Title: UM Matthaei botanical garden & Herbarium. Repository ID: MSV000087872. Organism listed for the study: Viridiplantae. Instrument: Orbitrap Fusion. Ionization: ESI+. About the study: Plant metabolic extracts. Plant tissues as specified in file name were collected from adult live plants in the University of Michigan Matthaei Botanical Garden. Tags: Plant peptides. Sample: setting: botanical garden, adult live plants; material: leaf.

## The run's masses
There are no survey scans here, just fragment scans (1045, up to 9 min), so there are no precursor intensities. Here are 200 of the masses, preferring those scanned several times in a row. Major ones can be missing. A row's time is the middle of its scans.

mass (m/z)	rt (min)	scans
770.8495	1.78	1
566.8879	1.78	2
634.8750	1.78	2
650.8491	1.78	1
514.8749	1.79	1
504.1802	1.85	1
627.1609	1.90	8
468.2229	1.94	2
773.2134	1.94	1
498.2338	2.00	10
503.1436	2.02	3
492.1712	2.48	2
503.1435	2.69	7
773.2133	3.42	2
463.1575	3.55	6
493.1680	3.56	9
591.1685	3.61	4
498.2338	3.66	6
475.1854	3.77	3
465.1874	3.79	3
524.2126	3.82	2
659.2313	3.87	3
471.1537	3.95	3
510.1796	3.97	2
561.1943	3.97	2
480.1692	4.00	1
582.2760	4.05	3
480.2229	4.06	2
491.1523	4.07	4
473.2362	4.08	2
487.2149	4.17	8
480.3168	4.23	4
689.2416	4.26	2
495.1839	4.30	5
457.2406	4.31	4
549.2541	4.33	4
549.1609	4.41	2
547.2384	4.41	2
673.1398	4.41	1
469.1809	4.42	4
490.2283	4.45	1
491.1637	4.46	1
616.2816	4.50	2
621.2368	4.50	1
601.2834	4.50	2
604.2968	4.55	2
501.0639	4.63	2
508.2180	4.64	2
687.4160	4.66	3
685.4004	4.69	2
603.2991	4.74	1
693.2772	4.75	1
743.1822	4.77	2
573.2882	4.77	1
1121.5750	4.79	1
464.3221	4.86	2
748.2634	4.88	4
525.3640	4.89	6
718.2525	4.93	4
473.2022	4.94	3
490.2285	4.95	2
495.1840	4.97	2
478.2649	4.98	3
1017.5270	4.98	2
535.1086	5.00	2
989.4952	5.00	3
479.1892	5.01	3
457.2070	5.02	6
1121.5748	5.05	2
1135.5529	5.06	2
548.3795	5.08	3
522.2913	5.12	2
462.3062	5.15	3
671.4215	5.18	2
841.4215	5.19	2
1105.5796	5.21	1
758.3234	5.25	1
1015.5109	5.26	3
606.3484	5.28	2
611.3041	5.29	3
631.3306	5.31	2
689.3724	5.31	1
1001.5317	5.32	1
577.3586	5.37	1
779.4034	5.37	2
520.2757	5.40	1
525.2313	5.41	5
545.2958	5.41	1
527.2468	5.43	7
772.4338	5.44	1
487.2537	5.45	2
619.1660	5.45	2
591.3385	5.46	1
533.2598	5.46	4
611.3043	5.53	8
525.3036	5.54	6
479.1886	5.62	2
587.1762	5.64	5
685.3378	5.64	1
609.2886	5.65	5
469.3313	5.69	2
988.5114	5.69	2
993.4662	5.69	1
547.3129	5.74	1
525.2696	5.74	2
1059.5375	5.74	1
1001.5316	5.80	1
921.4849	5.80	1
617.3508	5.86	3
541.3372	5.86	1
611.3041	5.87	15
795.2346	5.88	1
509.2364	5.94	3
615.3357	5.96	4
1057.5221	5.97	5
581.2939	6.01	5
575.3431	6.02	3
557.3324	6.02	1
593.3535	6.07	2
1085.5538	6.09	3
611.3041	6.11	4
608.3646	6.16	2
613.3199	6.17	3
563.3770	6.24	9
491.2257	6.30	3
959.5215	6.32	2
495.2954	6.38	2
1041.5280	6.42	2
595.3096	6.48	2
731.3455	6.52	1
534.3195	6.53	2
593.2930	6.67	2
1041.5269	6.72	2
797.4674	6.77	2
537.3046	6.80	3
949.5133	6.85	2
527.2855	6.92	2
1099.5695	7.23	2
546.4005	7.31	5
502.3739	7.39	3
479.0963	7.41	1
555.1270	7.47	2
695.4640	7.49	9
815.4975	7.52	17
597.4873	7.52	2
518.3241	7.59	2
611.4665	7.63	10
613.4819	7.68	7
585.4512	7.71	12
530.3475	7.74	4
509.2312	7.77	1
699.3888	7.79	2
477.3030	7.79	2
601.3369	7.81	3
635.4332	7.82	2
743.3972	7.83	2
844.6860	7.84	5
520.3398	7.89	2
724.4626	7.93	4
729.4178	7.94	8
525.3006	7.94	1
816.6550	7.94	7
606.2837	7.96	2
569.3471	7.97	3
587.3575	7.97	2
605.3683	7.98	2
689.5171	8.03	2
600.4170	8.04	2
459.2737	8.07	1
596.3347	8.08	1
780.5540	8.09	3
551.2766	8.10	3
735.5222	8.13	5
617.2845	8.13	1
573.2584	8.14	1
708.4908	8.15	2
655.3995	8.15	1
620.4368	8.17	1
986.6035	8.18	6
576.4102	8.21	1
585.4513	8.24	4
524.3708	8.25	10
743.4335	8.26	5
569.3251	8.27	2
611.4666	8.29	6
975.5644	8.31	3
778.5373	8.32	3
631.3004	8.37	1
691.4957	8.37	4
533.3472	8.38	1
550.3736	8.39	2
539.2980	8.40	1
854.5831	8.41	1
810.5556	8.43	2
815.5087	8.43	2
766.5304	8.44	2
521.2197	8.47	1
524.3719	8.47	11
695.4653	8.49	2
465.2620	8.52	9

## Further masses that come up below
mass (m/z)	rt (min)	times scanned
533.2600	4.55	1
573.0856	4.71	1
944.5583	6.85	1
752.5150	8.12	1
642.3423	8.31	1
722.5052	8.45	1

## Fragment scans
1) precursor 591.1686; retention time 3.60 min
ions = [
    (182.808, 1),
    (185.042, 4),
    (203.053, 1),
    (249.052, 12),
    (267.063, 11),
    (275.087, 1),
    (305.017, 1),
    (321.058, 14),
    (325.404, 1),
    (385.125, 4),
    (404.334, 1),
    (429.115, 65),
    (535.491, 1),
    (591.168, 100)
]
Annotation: Tentatively O=C(OCc1ccccc1)c1c(OC2OC(CO)C(O)C(O)C2O)cccc1OC1OC(CO)C(O)C(O)C1O or a related isomer (C26H32O14, [M+Na]+). Estimated probability 0.51. Likely class: Organooxygen compounds.
Chance of each structure for C26H32O14 [M+Na]+:
  O=C(OCc1ccccc1)c1c(OC2OC(CO)C(O)C(O)C2O)cccc1OC1OC(CO)C(O)C(O)C1O, p=12%
  O=C(OCc1ccccc1)c1cccc(OC2OC(CO)C(O)C(O)C2O)c1OC1OC(CO)C(O)C(O)C1O, p=11%
  none of these, p=77%
Peaks:
  249.052 C14H10NaO3+
  267.063 C14H12NaO4+
  321.058 C13H14NaO8+
  429.115 C20H22NaO9+
  591.168 C26H32NaO14+ (precursor)

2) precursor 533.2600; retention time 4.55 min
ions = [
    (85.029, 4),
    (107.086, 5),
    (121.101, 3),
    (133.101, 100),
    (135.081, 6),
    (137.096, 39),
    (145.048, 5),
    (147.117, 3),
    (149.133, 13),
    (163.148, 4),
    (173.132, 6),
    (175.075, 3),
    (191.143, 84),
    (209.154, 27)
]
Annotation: Tentatively CC1=CC(=O)CC(C)(C)C1C=CC(C)OC1OC(CO)C(O)C(O)C1OC1OC(CO)C(O)C(O)C1O or a related isomer (C25H40O12, [M+H]+). Estimated probability 0.51. Likely class: Fatty Acyls.
Chance of each structure for C25H40O12 [M+H]+:
  CC1=CC(=O)CC(C)(C)C1C=CC(C)OC1OC(CO)C(O)C(O)C1OC1OC(CO)C(O)C(O)C1O, p=12%
  CC1=CC(=O)CC(C)(C)C1C=CC(C)OC1OC(COC2OC(CO)C(O)C(O)C2O)C(O)C(O)C1O, p=11%
  none of these, p=77%
Peaks:
  107.086 C8H11+
  133.101 C10H13+
  135.081 C9H11O+
  137.096 C9H13O+
  149.133 C11H17+
  173.132 C13H17+
  191.143 C13H19O+
  209.154 C13H21O2+

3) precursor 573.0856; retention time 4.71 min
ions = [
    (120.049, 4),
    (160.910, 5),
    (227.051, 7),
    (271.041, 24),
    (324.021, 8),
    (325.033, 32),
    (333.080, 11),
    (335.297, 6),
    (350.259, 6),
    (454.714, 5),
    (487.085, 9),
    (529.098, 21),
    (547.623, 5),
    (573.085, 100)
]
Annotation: Tentatively Quercetin 3-O-malonylglucoside, O=C(O)CC(=O)OCC1OC(Oc2c(-c3ccc(O)c(O)c3)oc3cc(O)cc(O)c3c2=O)C(O)C(O)C1O or a related isomer (C24H22O15, [M+Na]+). Estimated probability 0.53. Likely class: Flavonoids.
Peaks:
  325.033 C15H10NaO7+
  487.085 C21H20NaO12+
  529.098 C23H22NaO13+
  573.085 C24H22NaO15+ (precursor)

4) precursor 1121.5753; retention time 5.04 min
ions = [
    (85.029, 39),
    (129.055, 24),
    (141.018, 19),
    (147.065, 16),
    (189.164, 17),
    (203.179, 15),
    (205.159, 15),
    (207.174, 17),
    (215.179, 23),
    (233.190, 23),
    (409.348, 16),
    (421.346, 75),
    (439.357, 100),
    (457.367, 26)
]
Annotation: Tentatively CC1OC(OC2C(OC3C(OC4CCC5(C)C(CCC6(C)C5CC=C5C7CC(C)(C)C(O)C(OC8OC(CO)C(O)C(O)C8O)C7(C)CCC56C)C4(C)CO)OC(C(=O)O)C(O)C3O)OC(CO)C(O)C2O)C(O)C(O)C1O or a related isomer (C54H88O24, [M+H]+). Estimated probability 0.52. Likely class: Prenol lipids.
Peaks:
  85.029 C4H5O2+
  129.055 C6H9O3+
  141.018 C6H5O4+
  147.065 C6H11O4+
  189.164 C14H21+
  203.179 C15H23+
  205.159 C14H21O+
  207.174 C14H23O+
  215.179 C16H23+
  233.190 C16H25O+
  409.348 C29H45O+
  421.346 C30H45O+
  439.357 C30H47O2+

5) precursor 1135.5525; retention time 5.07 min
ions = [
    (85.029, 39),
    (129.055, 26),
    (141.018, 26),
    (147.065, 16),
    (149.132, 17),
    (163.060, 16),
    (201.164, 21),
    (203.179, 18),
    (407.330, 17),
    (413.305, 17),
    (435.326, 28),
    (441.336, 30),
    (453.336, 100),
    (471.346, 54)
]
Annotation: Tentatively CC1OC(OC2C(O)C(CO)OC(OC3C(O)C(OC4C(O)CC5(C)C(CCC6(C)C5CC=C5C7CC(C)(C)CCC7(C(=O)OC7OC(CO)C(O)C(O)C7O)CCC56C)C4(C)CO)OC(C(=O)O)C3O)C2O)C(O)C(O)C1O or a related isomer (C54H86O25, [M+H]+). Estimated probability 0.52.
Peaks:
  85.029 C4H5O2+
  129.055 C6H9O3+
  141.018 C6H5O4+
  147.065 C6H11O4+
  149.132 C11H17+
  163.060 C6H11O5+
  203.179 C15H23+
  413.305 C27H41O3+
  435.326 C30H43O2+
  441.336 C29H45O3+
  453.336 C30H45O3+

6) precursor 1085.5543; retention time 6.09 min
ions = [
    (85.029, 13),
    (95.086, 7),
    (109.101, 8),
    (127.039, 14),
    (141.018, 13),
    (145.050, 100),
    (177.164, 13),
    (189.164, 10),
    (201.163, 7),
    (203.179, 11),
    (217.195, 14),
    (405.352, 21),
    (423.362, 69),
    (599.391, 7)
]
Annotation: Tentatively CC1=C(O)C(=O)CC(OC2CC(C)(C)CC3C4=CCC5C6(C)CCC(OC7OC(C(=O)O)C(O)C(O)C7OC7OC(CO)C(O)C(O)C7OC7OC(CO)C(O)C(O)C7O)C(C)(CO)C6CCC5(C)C4(C)CCC23C)O1 or a related isomer (C54H84O22, [M+H]+). Estimated probability 0.51.
Peaks:
  85.029 C4H5O2+
  95.086 C7H11+
  109.101 C8H13+
  127.039 C6H7O3+
  141.018 C6H5O4+
  145.050 C6H9O4+
  177.164 C13H21+
  203.179 C15H23+
  217.195 C16H25+
  405.352 C30H45+
  423.362 C30H47O+

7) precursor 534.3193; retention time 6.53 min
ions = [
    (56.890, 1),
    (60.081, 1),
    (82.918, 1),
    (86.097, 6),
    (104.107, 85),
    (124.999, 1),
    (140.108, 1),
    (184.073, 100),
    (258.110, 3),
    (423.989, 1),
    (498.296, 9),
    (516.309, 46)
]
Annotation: Likely the lipid PC 18:2 (C26H48NO8P, [M+H]+). Estimated probability 0.88.
Peaks:
  86.097 C5H12N+
  104.107 C5H14NO+
  184.073 C5H15NO4P+
  516.309 C26H47NO7P+

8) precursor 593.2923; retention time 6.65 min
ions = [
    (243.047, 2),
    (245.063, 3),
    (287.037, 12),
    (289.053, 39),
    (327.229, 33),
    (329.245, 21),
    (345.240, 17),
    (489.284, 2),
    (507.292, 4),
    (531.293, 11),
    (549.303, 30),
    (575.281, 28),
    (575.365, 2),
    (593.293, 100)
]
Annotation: Tentatively C=C1C(OC2OC(COC(=O)CC(=O)O)C(O)C(O)C2O)CC2C(C)(C)C(O)CCC2(C)C1CCC(C)=CCO or a related isomer (C29H46O11, [M+Na]+). Estimated probability 0.52. Likely class: Prenol lipids.
Chance of each structure for C29H46O11 [M+Na]+:
  C=C1C(OC2OC(COC(=O)CC(=O)O)C(O)C(O)C2O)CC2C(C)(C)C(O)CCC2(C)C1CCC(C)=CCO, p=30%
  none of these, p=70%
Peaks:
  289.053 C9H14NaO9+
  327.229 C20H32NaO2+
  329.245 C20H34NaO2+
  345.240 C20H34NaO3+
  489.284 C26H42NaO7+
  531.293 C28H44NaO8+
  549.303 C28H46NaO9+
  593.293 C29H46NaO11+ (precursor)

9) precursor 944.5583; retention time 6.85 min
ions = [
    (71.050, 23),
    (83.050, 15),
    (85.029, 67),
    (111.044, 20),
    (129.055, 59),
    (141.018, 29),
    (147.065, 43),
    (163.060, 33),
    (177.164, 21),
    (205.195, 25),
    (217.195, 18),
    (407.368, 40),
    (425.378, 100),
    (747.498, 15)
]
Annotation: Level 3: C48H78O17 | [M+NH4]+ | CC1OC(OC2C(OC3C(OC4CCC5(C)C(CCC6(C)C5CC=C5C7CC(C)(C)CC(O)C7(C)CCC56C)C4(C)C)OC(C(=O)O)C(O)C3O)OC(CO)C(O)C2O)C(O)C(O)C1O or isomer.
Peaks:
  71.050 C4H7O+
  85.029 C4H5O2+
  111.044 C6H7O2+
  129.055 C6H9O3+
  141.018 C6H5O4+
  147.065 C6H11O4+
  163.060 C6H11O5+
  177.164 C13H21+
  205.195 C15H25+
  407.368 C30H47+
  425.378 C30H49O+

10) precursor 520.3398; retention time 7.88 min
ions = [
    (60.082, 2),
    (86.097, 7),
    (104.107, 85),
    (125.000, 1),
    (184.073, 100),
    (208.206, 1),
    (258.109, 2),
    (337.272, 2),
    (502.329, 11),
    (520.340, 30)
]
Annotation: lysophosphatidylcholine; LPC 18:2; C26H50NO7P; [M+H]+.
Peaks:
  86.097 C5H12N+
  104.107 C5H14NO+
  184.073 C5H15NO4P+
  502.329 C26H49NO6P+
  520.340 C26H51NO7P+ (precursor)

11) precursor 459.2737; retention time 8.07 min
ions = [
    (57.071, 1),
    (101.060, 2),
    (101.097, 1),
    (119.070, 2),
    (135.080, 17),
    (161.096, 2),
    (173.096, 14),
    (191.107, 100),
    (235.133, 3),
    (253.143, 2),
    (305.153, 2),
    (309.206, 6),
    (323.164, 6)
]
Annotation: Likely CCCCOCCOCC(O)COc1ccc(C(C)(C)c2ccc(OCC3CO3)cc2)cc1 (C27H38O6, [M+H]+). Estimated probability 0.71. Likely class: Benzene and substituted derivatives.
Chance of each structure for C27H38O6 [M+H]+:
  CCCCOCCOCC(O)COc1ccc(C(C)(C)c2ccc(OCC3CO3)cc2)cc1, p=71%
  none of these, p=29%
Peaks:
  135.080 C9H11O+
  173.096 C12H13O+
  191.107 C12H15O2+ (piece *C(C)(C)c1ccc(OCC2CO2)cc1)
  309.206 C18H29O4+ (piece *C(C)(C)c1ccc(OCC(O)COCCOCCCC)cc1)

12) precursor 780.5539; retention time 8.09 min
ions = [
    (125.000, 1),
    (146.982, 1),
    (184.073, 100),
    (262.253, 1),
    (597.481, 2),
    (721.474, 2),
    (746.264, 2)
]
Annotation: Lipid: PC 36:5 (C44H78NO8P, [M+H]+). Only the total of carbons and double bonds is known.
Peaks:
  184.073 C5H15NO4P+

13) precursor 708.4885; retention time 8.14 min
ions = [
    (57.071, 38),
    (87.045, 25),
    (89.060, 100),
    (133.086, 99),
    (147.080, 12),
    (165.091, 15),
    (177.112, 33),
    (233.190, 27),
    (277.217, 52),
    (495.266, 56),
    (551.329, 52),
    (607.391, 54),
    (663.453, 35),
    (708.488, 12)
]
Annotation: Tentatively Octoxynol-11, CC(C)(C)CC(C)(C)c1ccc(OCCOCCOCCOCCOCCOCCOCCOCCOCCOCCOCCO)cc1 (C36H66O12, [M+NH4]+). Estimated probability 0.64.
Chance of each structure for C36H66O12 [M+NH4]+:
  Octoxynol-11, CC(C)(C)CC(C)(C)c1ccc(OCCOCCOCCOCCOCCOCCOCCOCCOCCOCCOCCO)cc1, p=64%
  CCCCCCCCc1ccc(OCCOCCOCCOCCOCCOCCOCCOCCOCCOCCOCCO)cc1, p=3%
  none of these, p=33%
Peaks:
  57.071 C4H9+
  87.045 C4H7O2+
  89.060 C4H9O2+
  133.086 C6H13O3+
  147.080 C10H11O+
  165.091 C10H13O2+
  177.112 C8H17O4+
  233.190 C16H25O+
  277.217 C18H29O2+
  708.488 C36H70NO12+ (precursor)

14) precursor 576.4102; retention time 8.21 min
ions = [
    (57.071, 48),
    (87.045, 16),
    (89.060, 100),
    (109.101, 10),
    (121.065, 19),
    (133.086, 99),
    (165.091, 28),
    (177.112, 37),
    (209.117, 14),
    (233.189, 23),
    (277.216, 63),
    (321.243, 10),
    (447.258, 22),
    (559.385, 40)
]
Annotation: Tentatively Anapoe-X-114, CC(C)(C)CC(C)(C)c1ccc(OCCOCCOCCOCCOCCOCCOCCOCCO)cc1 (C30H54O9, [M+NH4]+). Estimated probability 0.53.
Chance of each structure for C30H54O9 [M+NH4]+:
  Anapoe-X-114, CC(C)(C)CC(C)(C)c1ccc(OCCOCCOCCOCCOCCOCCOCCOCCO)cc1, p=53%
  CCCCCCCCc1ccc(OCCOCCOCCOCCOCCOCCOCCOCCO)cc1, p=11%
  none of these, p=36%
Peaks:
  57.071 C4H9+
  87.045 C4H7O2+
  89.060 C4H9O2+
  109.101 C8H13+
  121.065 C8H9O+
  133.086 C6H13O3+
  177.112 C8H17O4+
  277.216 C18H29O2+
  559.385 C30H55O9+

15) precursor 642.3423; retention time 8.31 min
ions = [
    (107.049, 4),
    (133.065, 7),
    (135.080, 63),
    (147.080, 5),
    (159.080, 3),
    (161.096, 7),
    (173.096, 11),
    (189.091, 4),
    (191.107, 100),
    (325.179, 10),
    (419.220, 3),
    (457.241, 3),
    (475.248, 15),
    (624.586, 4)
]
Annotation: Tentatively CC(C)(c1ccc(OCC(O)COc2ccc(C(C)(C)c3ccc(OCC4CO4)cc3)cc2)cc1)c1ccc(OCC2CO2)cc1 (C39H44O7, [M+NH4]+). Estimated probability 0.70. Likely class: Benzene and substituted derivatives.
Chance of each structure for C39H44O7 [M+NH4]+:
  CC(C)(c1ccc(OCC(O)COc2ccc(C(C)(C)c3ccc(OCC4CO4)cc3)cc2)cc1)c1ccc(OCC2CO2)cc1, p=70%
  none of these, p=30%
Peaks:
  133.065 C9H9O+
  135.080 C9H11O+
  147.080 C10H11O+
  161.096 C11H13O+
  173.096 C12H13O+
  191.107 C12H15O2+
  475.248 C30H35O5+

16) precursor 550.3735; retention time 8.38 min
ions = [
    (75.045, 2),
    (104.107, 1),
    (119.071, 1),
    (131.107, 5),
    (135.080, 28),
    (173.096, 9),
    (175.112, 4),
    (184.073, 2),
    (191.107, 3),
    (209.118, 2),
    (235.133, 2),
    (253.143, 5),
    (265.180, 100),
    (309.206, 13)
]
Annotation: Tentatively CCCCOCCOCC(O)COc1ccc(C(C)(C)c2ccc(OCC(O)COCCCC)cc2)cc1 (C31H48O7, [M+NH4]+). Estimated probability 0.65.
Chance of each structure for C31H48O7 [M+NH4]+:
  CCCCOCCOCC(O)COc1ccc(C(C)(C)c2ccc(OCC(O)COCCCC)cc2)cc1, p=65%
  CC(C)COCCOCC(O)COc1ccc(C(C)(C)c2ccc(OCC(O)COCC(C)C)cc2)cc1 (in silico), p=3%
  none of these, p=32%
Peaks:
  131.107 C7H15O2+
  135.080 C9H11O+
  173.096 C12H13O+
  253.143 C14H21O4+
  265.180 C16H25O3+
  309.206 C18H29O4+

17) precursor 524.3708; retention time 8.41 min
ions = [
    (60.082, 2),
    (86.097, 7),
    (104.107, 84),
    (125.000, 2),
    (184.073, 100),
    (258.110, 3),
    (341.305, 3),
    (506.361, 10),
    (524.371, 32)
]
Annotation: Fragments are those of a lysophosphatidylcholine. Mass fits LPC 18:0, C26H54NO7P, as [M+H]+.
Peaks:
  86.097 C5H12N+
  104.107 C5H14NO+
  184.073 C5H15NO4P+
  506.361 C26H53NO6P+
  524.371 C26H55NO7P+ (precursor)

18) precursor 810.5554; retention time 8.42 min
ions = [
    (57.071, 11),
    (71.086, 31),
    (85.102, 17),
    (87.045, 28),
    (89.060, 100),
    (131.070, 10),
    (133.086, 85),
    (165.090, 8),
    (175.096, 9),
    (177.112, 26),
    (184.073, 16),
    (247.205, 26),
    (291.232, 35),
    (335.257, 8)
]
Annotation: Tentatively CCCCCCCCCc1ccc(OCCOCCOCCOCCOCCOCCOCCOCCOCCOCCOCCOCCOCCO)cc1 or a related isomer (C41H76O14, [M+NH4]+). Estimated probability 0.52.
Chance of each structure for C41H76O14 [M+NH4]+:
  CCCCCCCCCc1ccc(OCCOCCOCCOCCOCCOCCOCCOCCOCCOCCOCCOCCOCCO)cc1, p=23%
  CCCCCCC(C)(C)c1ccc(OCCOCCOCCOCCOCCOCCOCCOCCOCCOCCOCCOCCOCCO)cc1, p=5%
  CCC(C)CCC(CC)c1ccc(OCCOCCOCCOCCOCCOCCOCCOCCOCCOCCOCCOCCOCCO)cc1, p=5%
  CCCCCC(C)(CC)c1ccc(OCCOCCOCCOCCOCCOCCOCCOCCOCCOCCOCCOCCOCCO)cc1, p=3%
  none of these, p=64%
Peaks:
  57.071 C4H9+
  71.086 C5H11+
  85.102 C6H13+
  87.045 C4H7O2+
  89.060 C4H9O2+
  131.070 C6H11O3+
  133.086 C6H13O3+
  177.112 C8H17O4+
  291.232 C19H31O2+

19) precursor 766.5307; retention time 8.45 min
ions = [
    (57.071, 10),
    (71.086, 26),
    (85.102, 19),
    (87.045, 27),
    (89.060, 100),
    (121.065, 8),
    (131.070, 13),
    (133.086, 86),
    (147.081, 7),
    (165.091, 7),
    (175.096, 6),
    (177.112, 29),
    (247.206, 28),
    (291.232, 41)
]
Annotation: Tentatively CCCCCCCCCc1ccc(OCCOCCOCCOCCOCCOCCOCCOCCOCCOCCOCCOCCO)cc1 or a related isomer (C39H72O13, [M+NH4]+). Estimated probability 0.52.
Chance of each structure for C39H72O13 [M+NH4]+:
  CCCCCCCCCc1ccc(OCCOCCOCCOCCOCCOCCOCCOCCOCCOCCOCCOCCO)cc1, p=33%
  CCCCCCC(C)(C)c1ccc(OCCOCCOCCOCCOCCOCCOCCOCCOCCOCCOCCOCCO)cc1, p=4%
  none of these, p=63%
Peaks:
  57.071 C4H9+
  71.086 C5H11+
  85.102 C6H13+
  87.045 C4H7O2+
  89.060 C4H9O2+
  121.065 C8H9O+
  131.070 C6H11O3+
  133.086 C6H13O3+
  147.081 C10H11O+
  165.091 C10H13O2+
  175.096 C8H15O4+
  177.112 C8H17O4+
  247.206 C17H27O+
  291.232 C19H31O2+

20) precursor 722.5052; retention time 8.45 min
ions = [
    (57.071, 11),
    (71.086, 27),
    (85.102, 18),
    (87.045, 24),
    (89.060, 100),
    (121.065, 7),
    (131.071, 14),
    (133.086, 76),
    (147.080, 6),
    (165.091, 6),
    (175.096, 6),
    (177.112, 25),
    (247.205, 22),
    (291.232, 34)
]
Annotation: Tentatively CCCCCCCCCc1ccc(OCCOCCOCCOCCOCCOCCOCCOCCOCCOCCOCCO)cc1 or a related isomer (C37H68O12, [M+NH4]+). Estimated probability 0.53.
Chance of each structure for C37H68O12 [M+NH4]+:
  CCCCCCCCCc1ccc(OCCOCCOCCOCCOCCOCCOCCOCCOCCOCCOCCO)cc1, p=37%
  CCCCCCC(C)(C)c1ccc(OCCOCCOCCOCCOCCOCCOCCOCCOCCOCCOCCO)cc1, p=11%
  CCC(C)CCC(CC)c1ccc(OCCOCCOCCOCCOCCOCCOCCOCCOCCOCCOCCO)cc1, p=6%
  none of these, p=46%
Peaks:
  57.071 C4H9+
  71.086 C5H11+
  85.102 C6H13+
  87.045 C4H7O2+
  89.060 C4H9O2+
  121.065 C8H9O+
  131.071 C6H11O3+
  133.086 C6H13O3+
  165.091 C10H13O2+
  175.096 C8H15O4+
  177.112 C8H17O4+
  291.232 C19H31O2+

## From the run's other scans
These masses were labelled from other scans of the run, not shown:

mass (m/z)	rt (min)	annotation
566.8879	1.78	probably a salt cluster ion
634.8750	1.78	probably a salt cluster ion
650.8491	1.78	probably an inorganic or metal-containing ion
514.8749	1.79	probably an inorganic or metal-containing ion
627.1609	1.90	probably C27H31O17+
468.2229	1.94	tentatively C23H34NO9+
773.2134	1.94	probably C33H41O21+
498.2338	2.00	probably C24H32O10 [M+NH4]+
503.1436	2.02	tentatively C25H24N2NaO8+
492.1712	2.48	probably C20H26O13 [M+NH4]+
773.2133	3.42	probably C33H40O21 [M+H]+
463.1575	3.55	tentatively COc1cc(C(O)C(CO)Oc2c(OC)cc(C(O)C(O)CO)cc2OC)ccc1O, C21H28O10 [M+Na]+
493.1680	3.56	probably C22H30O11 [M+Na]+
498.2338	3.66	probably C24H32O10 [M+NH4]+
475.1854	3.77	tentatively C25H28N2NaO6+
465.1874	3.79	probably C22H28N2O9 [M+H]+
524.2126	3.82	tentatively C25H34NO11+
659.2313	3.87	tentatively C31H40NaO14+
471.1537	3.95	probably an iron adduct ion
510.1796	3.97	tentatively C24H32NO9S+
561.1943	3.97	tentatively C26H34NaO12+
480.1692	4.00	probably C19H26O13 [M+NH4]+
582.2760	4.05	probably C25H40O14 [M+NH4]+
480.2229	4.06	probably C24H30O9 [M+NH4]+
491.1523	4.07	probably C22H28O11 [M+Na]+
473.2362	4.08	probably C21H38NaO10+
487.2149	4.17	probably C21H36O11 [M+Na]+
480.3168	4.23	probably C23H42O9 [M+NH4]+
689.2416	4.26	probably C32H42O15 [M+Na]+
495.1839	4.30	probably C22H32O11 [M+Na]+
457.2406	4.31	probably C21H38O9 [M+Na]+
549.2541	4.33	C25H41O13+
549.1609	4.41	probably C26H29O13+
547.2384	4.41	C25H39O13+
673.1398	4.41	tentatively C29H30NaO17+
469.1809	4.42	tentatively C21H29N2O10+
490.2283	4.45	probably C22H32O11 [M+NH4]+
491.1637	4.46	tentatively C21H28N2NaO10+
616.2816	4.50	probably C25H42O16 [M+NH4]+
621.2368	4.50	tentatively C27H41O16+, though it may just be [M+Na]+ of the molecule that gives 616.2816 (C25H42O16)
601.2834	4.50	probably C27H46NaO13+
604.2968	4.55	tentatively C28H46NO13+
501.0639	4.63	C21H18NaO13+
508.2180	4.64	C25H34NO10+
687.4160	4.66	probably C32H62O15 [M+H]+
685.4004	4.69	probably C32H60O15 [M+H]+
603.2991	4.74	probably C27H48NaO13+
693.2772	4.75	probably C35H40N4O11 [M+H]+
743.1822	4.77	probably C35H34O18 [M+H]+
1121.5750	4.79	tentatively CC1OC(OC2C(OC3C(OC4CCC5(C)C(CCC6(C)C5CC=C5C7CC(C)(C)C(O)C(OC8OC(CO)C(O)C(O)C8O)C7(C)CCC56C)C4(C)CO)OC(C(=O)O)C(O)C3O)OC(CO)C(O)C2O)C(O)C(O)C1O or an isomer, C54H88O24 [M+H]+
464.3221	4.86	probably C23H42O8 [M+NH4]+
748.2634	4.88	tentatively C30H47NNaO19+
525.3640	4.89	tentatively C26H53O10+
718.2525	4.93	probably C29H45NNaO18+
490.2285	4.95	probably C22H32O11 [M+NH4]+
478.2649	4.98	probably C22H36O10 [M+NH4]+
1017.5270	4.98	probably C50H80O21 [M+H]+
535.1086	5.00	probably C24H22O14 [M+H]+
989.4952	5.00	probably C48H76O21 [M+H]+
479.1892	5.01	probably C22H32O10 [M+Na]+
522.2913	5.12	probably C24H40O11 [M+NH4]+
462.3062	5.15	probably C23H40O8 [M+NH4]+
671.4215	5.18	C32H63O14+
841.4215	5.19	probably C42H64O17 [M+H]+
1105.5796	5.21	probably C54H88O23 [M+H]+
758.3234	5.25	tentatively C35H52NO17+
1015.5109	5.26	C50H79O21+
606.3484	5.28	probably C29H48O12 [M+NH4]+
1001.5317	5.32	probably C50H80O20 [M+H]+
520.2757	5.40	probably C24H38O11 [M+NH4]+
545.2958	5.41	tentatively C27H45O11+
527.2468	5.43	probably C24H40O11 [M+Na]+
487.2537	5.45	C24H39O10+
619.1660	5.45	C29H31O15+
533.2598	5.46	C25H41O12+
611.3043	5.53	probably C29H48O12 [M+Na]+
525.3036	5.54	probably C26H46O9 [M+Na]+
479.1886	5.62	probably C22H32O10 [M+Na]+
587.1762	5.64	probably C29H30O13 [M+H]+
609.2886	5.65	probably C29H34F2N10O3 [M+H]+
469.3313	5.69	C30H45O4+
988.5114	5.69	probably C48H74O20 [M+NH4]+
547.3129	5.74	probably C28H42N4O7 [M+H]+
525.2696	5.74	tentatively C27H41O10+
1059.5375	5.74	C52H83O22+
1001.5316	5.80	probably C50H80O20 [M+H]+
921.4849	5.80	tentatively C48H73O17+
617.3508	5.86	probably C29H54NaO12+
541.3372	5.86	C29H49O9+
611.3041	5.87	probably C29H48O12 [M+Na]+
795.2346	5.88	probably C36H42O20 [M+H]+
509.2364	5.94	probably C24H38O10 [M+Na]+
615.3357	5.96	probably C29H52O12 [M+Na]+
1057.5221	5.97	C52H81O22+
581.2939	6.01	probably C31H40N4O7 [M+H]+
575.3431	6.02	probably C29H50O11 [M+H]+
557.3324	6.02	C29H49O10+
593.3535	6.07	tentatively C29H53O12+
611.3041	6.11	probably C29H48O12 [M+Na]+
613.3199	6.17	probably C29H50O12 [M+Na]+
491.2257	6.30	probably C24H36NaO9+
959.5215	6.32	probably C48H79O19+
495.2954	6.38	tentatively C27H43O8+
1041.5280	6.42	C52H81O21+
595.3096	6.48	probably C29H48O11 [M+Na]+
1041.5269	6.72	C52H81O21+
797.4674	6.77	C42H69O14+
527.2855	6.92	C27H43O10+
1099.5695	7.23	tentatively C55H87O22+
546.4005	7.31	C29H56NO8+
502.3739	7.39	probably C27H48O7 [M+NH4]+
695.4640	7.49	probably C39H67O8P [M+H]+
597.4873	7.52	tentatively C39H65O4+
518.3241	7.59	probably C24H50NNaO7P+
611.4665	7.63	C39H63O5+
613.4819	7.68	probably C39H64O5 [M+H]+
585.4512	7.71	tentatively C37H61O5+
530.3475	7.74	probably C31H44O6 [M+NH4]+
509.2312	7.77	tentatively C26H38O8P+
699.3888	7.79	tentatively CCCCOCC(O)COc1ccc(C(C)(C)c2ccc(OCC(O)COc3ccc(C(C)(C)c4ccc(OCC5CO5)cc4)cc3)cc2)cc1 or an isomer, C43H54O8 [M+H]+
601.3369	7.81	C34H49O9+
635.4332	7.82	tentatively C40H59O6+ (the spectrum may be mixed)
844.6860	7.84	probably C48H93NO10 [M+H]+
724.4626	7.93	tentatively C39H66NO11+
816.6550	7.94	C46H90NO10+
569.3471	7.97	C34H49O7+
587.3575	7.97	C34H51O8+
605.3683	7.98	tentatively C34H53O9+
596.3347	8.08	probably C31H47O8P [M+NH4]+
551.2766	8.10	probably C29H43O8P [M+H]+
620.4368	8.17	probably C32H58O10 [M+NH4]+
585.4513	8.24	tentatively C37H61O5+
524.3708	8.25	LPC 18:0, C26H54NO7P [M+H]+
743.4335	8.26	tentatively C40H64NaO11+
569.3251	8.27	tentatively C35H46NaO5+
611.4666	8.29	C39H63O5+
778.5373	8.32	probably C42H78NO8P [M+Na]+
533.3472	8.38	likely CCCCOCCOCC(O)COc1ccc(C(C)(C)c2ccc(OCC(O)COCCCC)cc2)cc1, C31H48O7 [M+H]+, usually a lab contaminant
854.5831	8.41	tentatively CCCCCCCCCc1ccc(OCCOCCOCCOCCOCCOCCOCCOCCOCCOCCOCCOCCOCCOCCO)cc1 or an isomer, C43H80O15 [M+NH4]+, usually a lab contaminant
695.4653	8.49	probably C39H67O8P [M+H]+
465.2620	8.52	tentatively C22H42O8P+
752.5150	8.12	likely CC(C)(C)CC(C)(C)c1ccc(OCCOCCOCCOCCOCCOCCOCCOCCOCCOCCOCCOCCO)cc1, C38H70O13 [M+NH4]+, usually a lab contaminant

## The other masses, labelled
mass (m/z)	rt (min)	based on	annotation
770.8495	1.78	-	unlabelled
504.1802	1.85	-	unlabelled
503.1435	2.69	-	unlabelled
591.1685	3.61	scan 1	tentatively O=C(OCc1ccccc1)c1c(OC2OC(CO)C(O)C(O)C2O)cccc1OC1OC(CO)C(O)C(O)C1O or an isomer, C26H32O14 [M+Na]+
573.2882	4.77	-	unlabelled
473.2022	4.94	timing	probably [M+H]+ of the molecule that gives 490.2285 (C22H32O11)
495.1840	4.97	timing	probably [M+Na]+ of the molecule that gives 490.2285 (C22H32O11)
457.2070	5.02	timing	probably [M+H]+ of the molecule that gives 479.1892 (C22H32O10)
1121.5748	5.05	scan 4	tentatively CC1OC(OC2C(OC3C(OC4CCC5(C)C(CCC6(C)C5CC=C5C7CC(C)(C)C(O)C(OC8OC(CO)C(O)C(O)C8O)C7(C)CCC56C)C4(C)CO)OC(C(=O)O)C(O)C3O)OC(CO)C(O)C2O)C(O)C(O)C1O or an isomer, C54H88O24 [M+H]+
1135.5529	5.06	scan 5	tentatively CC1OC(OC2C(O)C(CO)OC(OC3C(O)C(OC4C(O)CC5(C)C(CCC6(C)C5CC=C5C7CC(C)(C)CCC7(C(=O)OC7OC(CO)C(O)C(O)C7O)CCC56C)C4(C)CO)OC(C(=O)O)C3O)C2O)C(O)C(O)C1O or an isomer, C54H86O25 [M+H]+
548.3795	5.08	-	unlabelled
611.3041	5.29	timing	probably [M+Na]+ of the molecule that gives 606.3484 (C29H48O12)
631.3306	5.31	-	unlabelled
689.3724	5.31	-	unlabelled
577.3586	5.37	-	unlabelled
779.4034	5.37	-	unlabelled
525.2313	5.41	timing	probably [M+Na]+ of the molecule that gives 520.2757 (C24H38O11)
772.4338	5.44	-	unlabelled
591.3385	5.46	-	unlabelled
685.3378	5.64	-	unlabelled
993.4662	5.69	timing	probably [M+Na]+ of the molecule that gives 988.5114 (C48H74O20)
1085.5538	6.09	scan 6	tentatively CC1=C(O)C(=O)CC(OC2CC(C)(C)CC3C4=CCC5C6(C)CCC(OC7OC(C(=O)O)C(O)C(O)C7OC7OC(CO)C(O)C(O)C7OC7OC(CO)C(O)C(O)C7O)C(C)(CO)C6CCC5(C)C4(C)CCC23C)O1 or an isomer, C54H84O22 [M+H]+
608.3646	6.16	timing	probably [M+NH4]+ of the molecule that gives 613.3199 (C29H50O12)
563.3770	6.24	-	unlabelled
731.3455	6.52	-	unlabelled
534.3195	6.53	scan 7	likely PC 18:2, C26H48NO8P [M+H]+
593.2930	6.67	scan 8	tentatively C=C1C(OC2OC(COC(=O)CC(=O)O)C(O)C(O)C2O)CC2C(C)(C)C(O)CCC2(C)C1CCC(C)=CCO or an isomer, C29H46O11 [M+Na]+
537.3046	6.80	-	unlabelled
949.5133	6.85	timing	probably [M+Na]+ of the molecule that gives 944.5583 (C48H78O17)
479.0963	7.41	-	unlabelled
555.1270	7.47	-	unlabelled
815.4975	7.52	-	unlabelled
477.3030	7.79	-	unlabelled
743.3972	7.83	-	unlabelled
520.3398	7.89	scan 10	LPC 18:2, C26H50NO7P [M+H]+
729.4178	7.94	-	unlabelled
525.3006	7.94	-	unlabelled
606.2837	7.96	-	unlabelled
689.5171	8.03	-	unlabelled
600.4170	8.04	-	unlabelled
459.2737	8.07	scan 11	likely CCCCOCCOCC(O)COc1ccc(C(C)(C)c2ccc(OCC3CO3)cc2)cc1, C27H38O6 [M+H]+, usually a lab contaminant
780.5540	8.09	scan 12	PC 36:5, C44H78NO8P [M+H]+
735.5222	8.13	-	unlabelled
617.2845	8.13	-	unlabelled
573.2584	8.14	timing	probably [M+Na]+ of the molecule that gives 551.2766 (C29H43O8P)
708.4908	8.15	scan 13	tentatively Octoxynol-11, C36H66O12 [M+NH4]+, usually a lab contaminant
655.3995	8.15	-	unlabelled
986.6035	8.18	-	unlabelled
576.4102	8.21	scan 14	tentatively Anapoe-X-114, C30H54O9 [M+NH4]+, usually a lab contaminant
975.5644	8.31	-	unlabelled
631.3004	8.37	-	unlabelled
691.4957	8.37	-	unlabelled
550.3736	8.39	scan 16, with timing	probably [M+NH4]+ of the molecule that gives 533.3472 (C31H48O7), usually a lab contaminant
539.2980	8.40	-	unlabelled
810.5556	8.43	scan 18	tentatively CCCCCCCCCc1ccc(OCCOCCOCCOCCOCCOCCOCCOCCOCCOCCOCCOCCOCCO)cc1 or an isomer, C41H76O14 [M+NH4]+, usually a lab contaminant
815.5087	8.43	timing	probably [M+Na]+ of the molecule that gives 810.5556 (C41H76O14), usually a lab contaminant
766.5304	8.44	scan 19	tentatively CCCCCCCCCc1ccc(OCCOCCOCCOCCOCCOCCOCCOCCOCCOCCOCCOCCO)cc1 or an isomer, C39H72O13 [M+NH4]+, usually a lab contaminant
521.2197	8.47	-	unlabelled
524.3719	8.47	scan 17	LPC 18:0, C26H54NO7P [M+H]+
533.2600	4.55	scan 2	tentatively CC1=CC(=O)CC(C)(C)C1C=CC(C)OC1OC(CO)C(O)C(O)C1OC1OC(CO)C(O)C(O)C1O or an isomer, C25H40O12 [M+H]+
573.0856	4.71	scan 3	tentatively Quercetin 3-O-malonylglucoside or an isomer, C24H22O15 [M+Na]+
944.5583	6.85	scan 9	tentatively CC1OC(OC2C(OC3C(OC4CCC5(C)C(CCC6(C)C5CC=C5C7CC(C)(C)CC(O)C7(C)CCC56C)C4(C)C)OC(C(=O)O)C(O)C3O)OC(CO)C(O)C2O)C(O)C(O)C1O or an isomer, C48H78O17 [M+NH4]+
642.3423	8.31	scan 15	tentatively CC(C)(c1ccc(OCC(O)COc2ccc(C(C)(C)c3ccc(OCC4CO4)cc3)cc2)cc1)c1ccc(OCC2CO2)cc1, C39H44O7 [M+NH4]+, usually a lab contaminant
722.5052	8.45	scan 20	tentatively CCCCCCCCCc1ccc(OCCOCCOCCOCCOCCOCCOCCOCCOCCOCCOCCO)cc1 or an isomer, C37H68O12 [M+NH4]+, usually a lab contaminant

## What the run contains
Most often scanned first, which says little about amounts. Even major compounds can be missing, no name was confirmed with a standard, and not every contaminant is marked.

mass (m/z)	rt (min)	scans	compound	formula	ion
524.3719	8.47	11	LPC 18:0	C26H54NO7P	[M+H]+
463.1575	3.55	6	tentatively COc1cc(C(O)C(CO)Oc2c(OC)cc(C(O)C(O)CO)cc2OC)ccc1O	C21H28O10	[M+Na]+
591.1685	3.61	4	tentatively O=C(OCc1ccccc1)c1c(OC2OC(CO)C(O)C(O)C2O)cccc1OC1OC(CO)C(O)C(O)C1O or an isomer	C26H32O14	[M+Na]+
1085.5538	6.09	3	tentatively CC1=C(O)C(=O)CC(OC2CC(C)(C)CC3C4=CCC5C6(C)CCC(OC7OC(C(=O)O)C(O)C(O)C7OC7OC(CO)C(O)C(O)C7OC7OC(CO)C(O)C(O)C7O)C(C)(CO)C6CCC5(C)C4(C)CCC23C)O1 or an isomer	C54H84O22	[M+H]+
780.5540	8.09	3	PC 36:5	C44H78NO8P	[M+H]+
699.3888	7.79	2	tentatively CCCCOCC(O)COc1ccc(C(C)(C)c2ccc(OCC(O)COc3ccc(C(C)(C)c4ccc(OCC5CO5)cc4)cc3)cc2)cc1 or an isomer	C43H54O8	[M+H]+
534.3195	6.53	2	likely PC 18:2	C26H48NO8P	[M+H]+
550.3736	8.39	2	likely CCCCOCCOCC(O)COc1ccc(C(C)(C)c2ccc(OCC(O)COCCCC)cc2)cc1, usually a lab contaminant	C31H48O7	probably [M+NH4]+
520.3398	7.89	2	LPC 18:2	C26H50NO7P	[M+H]+
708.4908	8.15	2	tentatively Octoxynol-11, usually a lab contaminant	C36H66O12	[M+NH4]+
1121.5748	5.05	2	tentatively CC1OC(OC2C(OC3C(OC4CCC5(C)C(CCC6(C)C5CC=C5C7CC(C)(C)C(O)C(OC8OC(CO)C(O)C(O)C8O)C7(C)CCC56C)C4(C)CO)OC(C(=O)O)C(O)C3O)OC(CO)C(O)C2O)C(O)C(O)C1O or an isomer	C54H88O24	[M+H]+
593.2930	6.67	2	tentatively C=C1C(OC2OC(COC(=O)CC(=O)O)C(O)C(O)C2O)CC2C(C)(C)C(O)CCC2(C)C1CCC(C)=CCO or an isomer	C29H46O11	[M+Na]+
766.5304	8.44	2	tentatively CCCCCCCCCc1ccc(OCCOCCOCCOCCOCCOCCOCCOCCOCCOCCOCCOCCO)cc1 or an isomer, usually a lab contaminant	C39H72O13	[M+NH4]+
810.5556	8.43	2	tentatively CCCCCCCCCc1ccc(OCCOCCOCCOCCOCCOCCOCCOCCOCCOCCOCCOCCOCCO)cc1 or an isomer, usually a lab contaminant	C41H76O14	[M+NH4]+
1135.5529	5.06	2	tentatively CC1OC(OC2C(O)C(CO)OC(OC3C(O)C(OC4C(O)CC5(C)C(CCC6(C)C5CC=C5C7CC(C)(C)CCC7(C(=O)OC7OC(CO)C(O)C(O)C7O)CCC56C)C4(C)CO)OC(C(=O)O)C3O)C2O)C(O)C(O)C1O or an isomer	C54H86O25	[M+H]+
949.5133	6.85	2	tentatively CC1OC(OC2C(OC3C(OC4CCC5(C)C(CCC6(C)C5CC=C5C7CC(C)(C)CC(O)C7(C)CCC56C)C4(C)C)OC(C(=O)O)C(O)C3O)OC(CO)C(O)C2O)C(O)C(O)C1O or an isomer	C48H78O17	probably [M+Na]+
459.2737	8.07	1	likely CCCCOCCOCC(O)COc1ccc(C(C)(C)c2ccc(OCC3CO3)cc2)cc1, usually a lab contaminant	C27H38O6	[M+H]+
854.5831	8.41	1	tentatively CCCCCCCCCc1ccc(OCCOCCOCCOCCOCCOCCOCCOCCOCCOCCOCCOCCOCCOCCO)cc1 or an isomer, usually a lab contaminant	C43H80O15	[M+NH4]+
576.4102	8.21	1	tentatively Anapoe-X-114, usually a lab contaminant	C30H54O9	[M+NH4]+
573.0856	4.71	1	tentatively Quercetin 3-O-malonylglucoside or an isomer	C24H22O15	[M+Na]+
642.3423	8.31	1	tentatively CC(C)(c1ccc(OCC(O)COc2ccc(C(C)(C)c3ccc(OCC4CO4)cc3)cc2)cc1)c1ccc(OCC2CO2)cc1, usually a lab contaminant	C39H44O7	[M+NH4]+
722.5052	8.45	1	tentatively CCCCCCCCCc1ccc(OCCOCCOCCOCCOCCOCCOCCOCCOCCOCCOCCO)cc1 or an isomer, usually a lab contaminant	C37H68O12	[M+NH4]+
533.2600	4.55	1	tentatively CC1=CC(=O)CC(C)(C)C1C=CC(C)OC1OC(CO)C(O)C(O)C1OC1OC(CO)C(O)C(O)C1O or an isomer	C25H40O12	[M+H]+
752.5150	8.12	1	likely CC(C)(C)CC(C)(C)c1ccc(OCCOCCOCCOCCOCCOCCOCCOCCOCCOCCOCCOCCO)cc1, usually a lab contaminant	C38H70O13	[M+NH4]+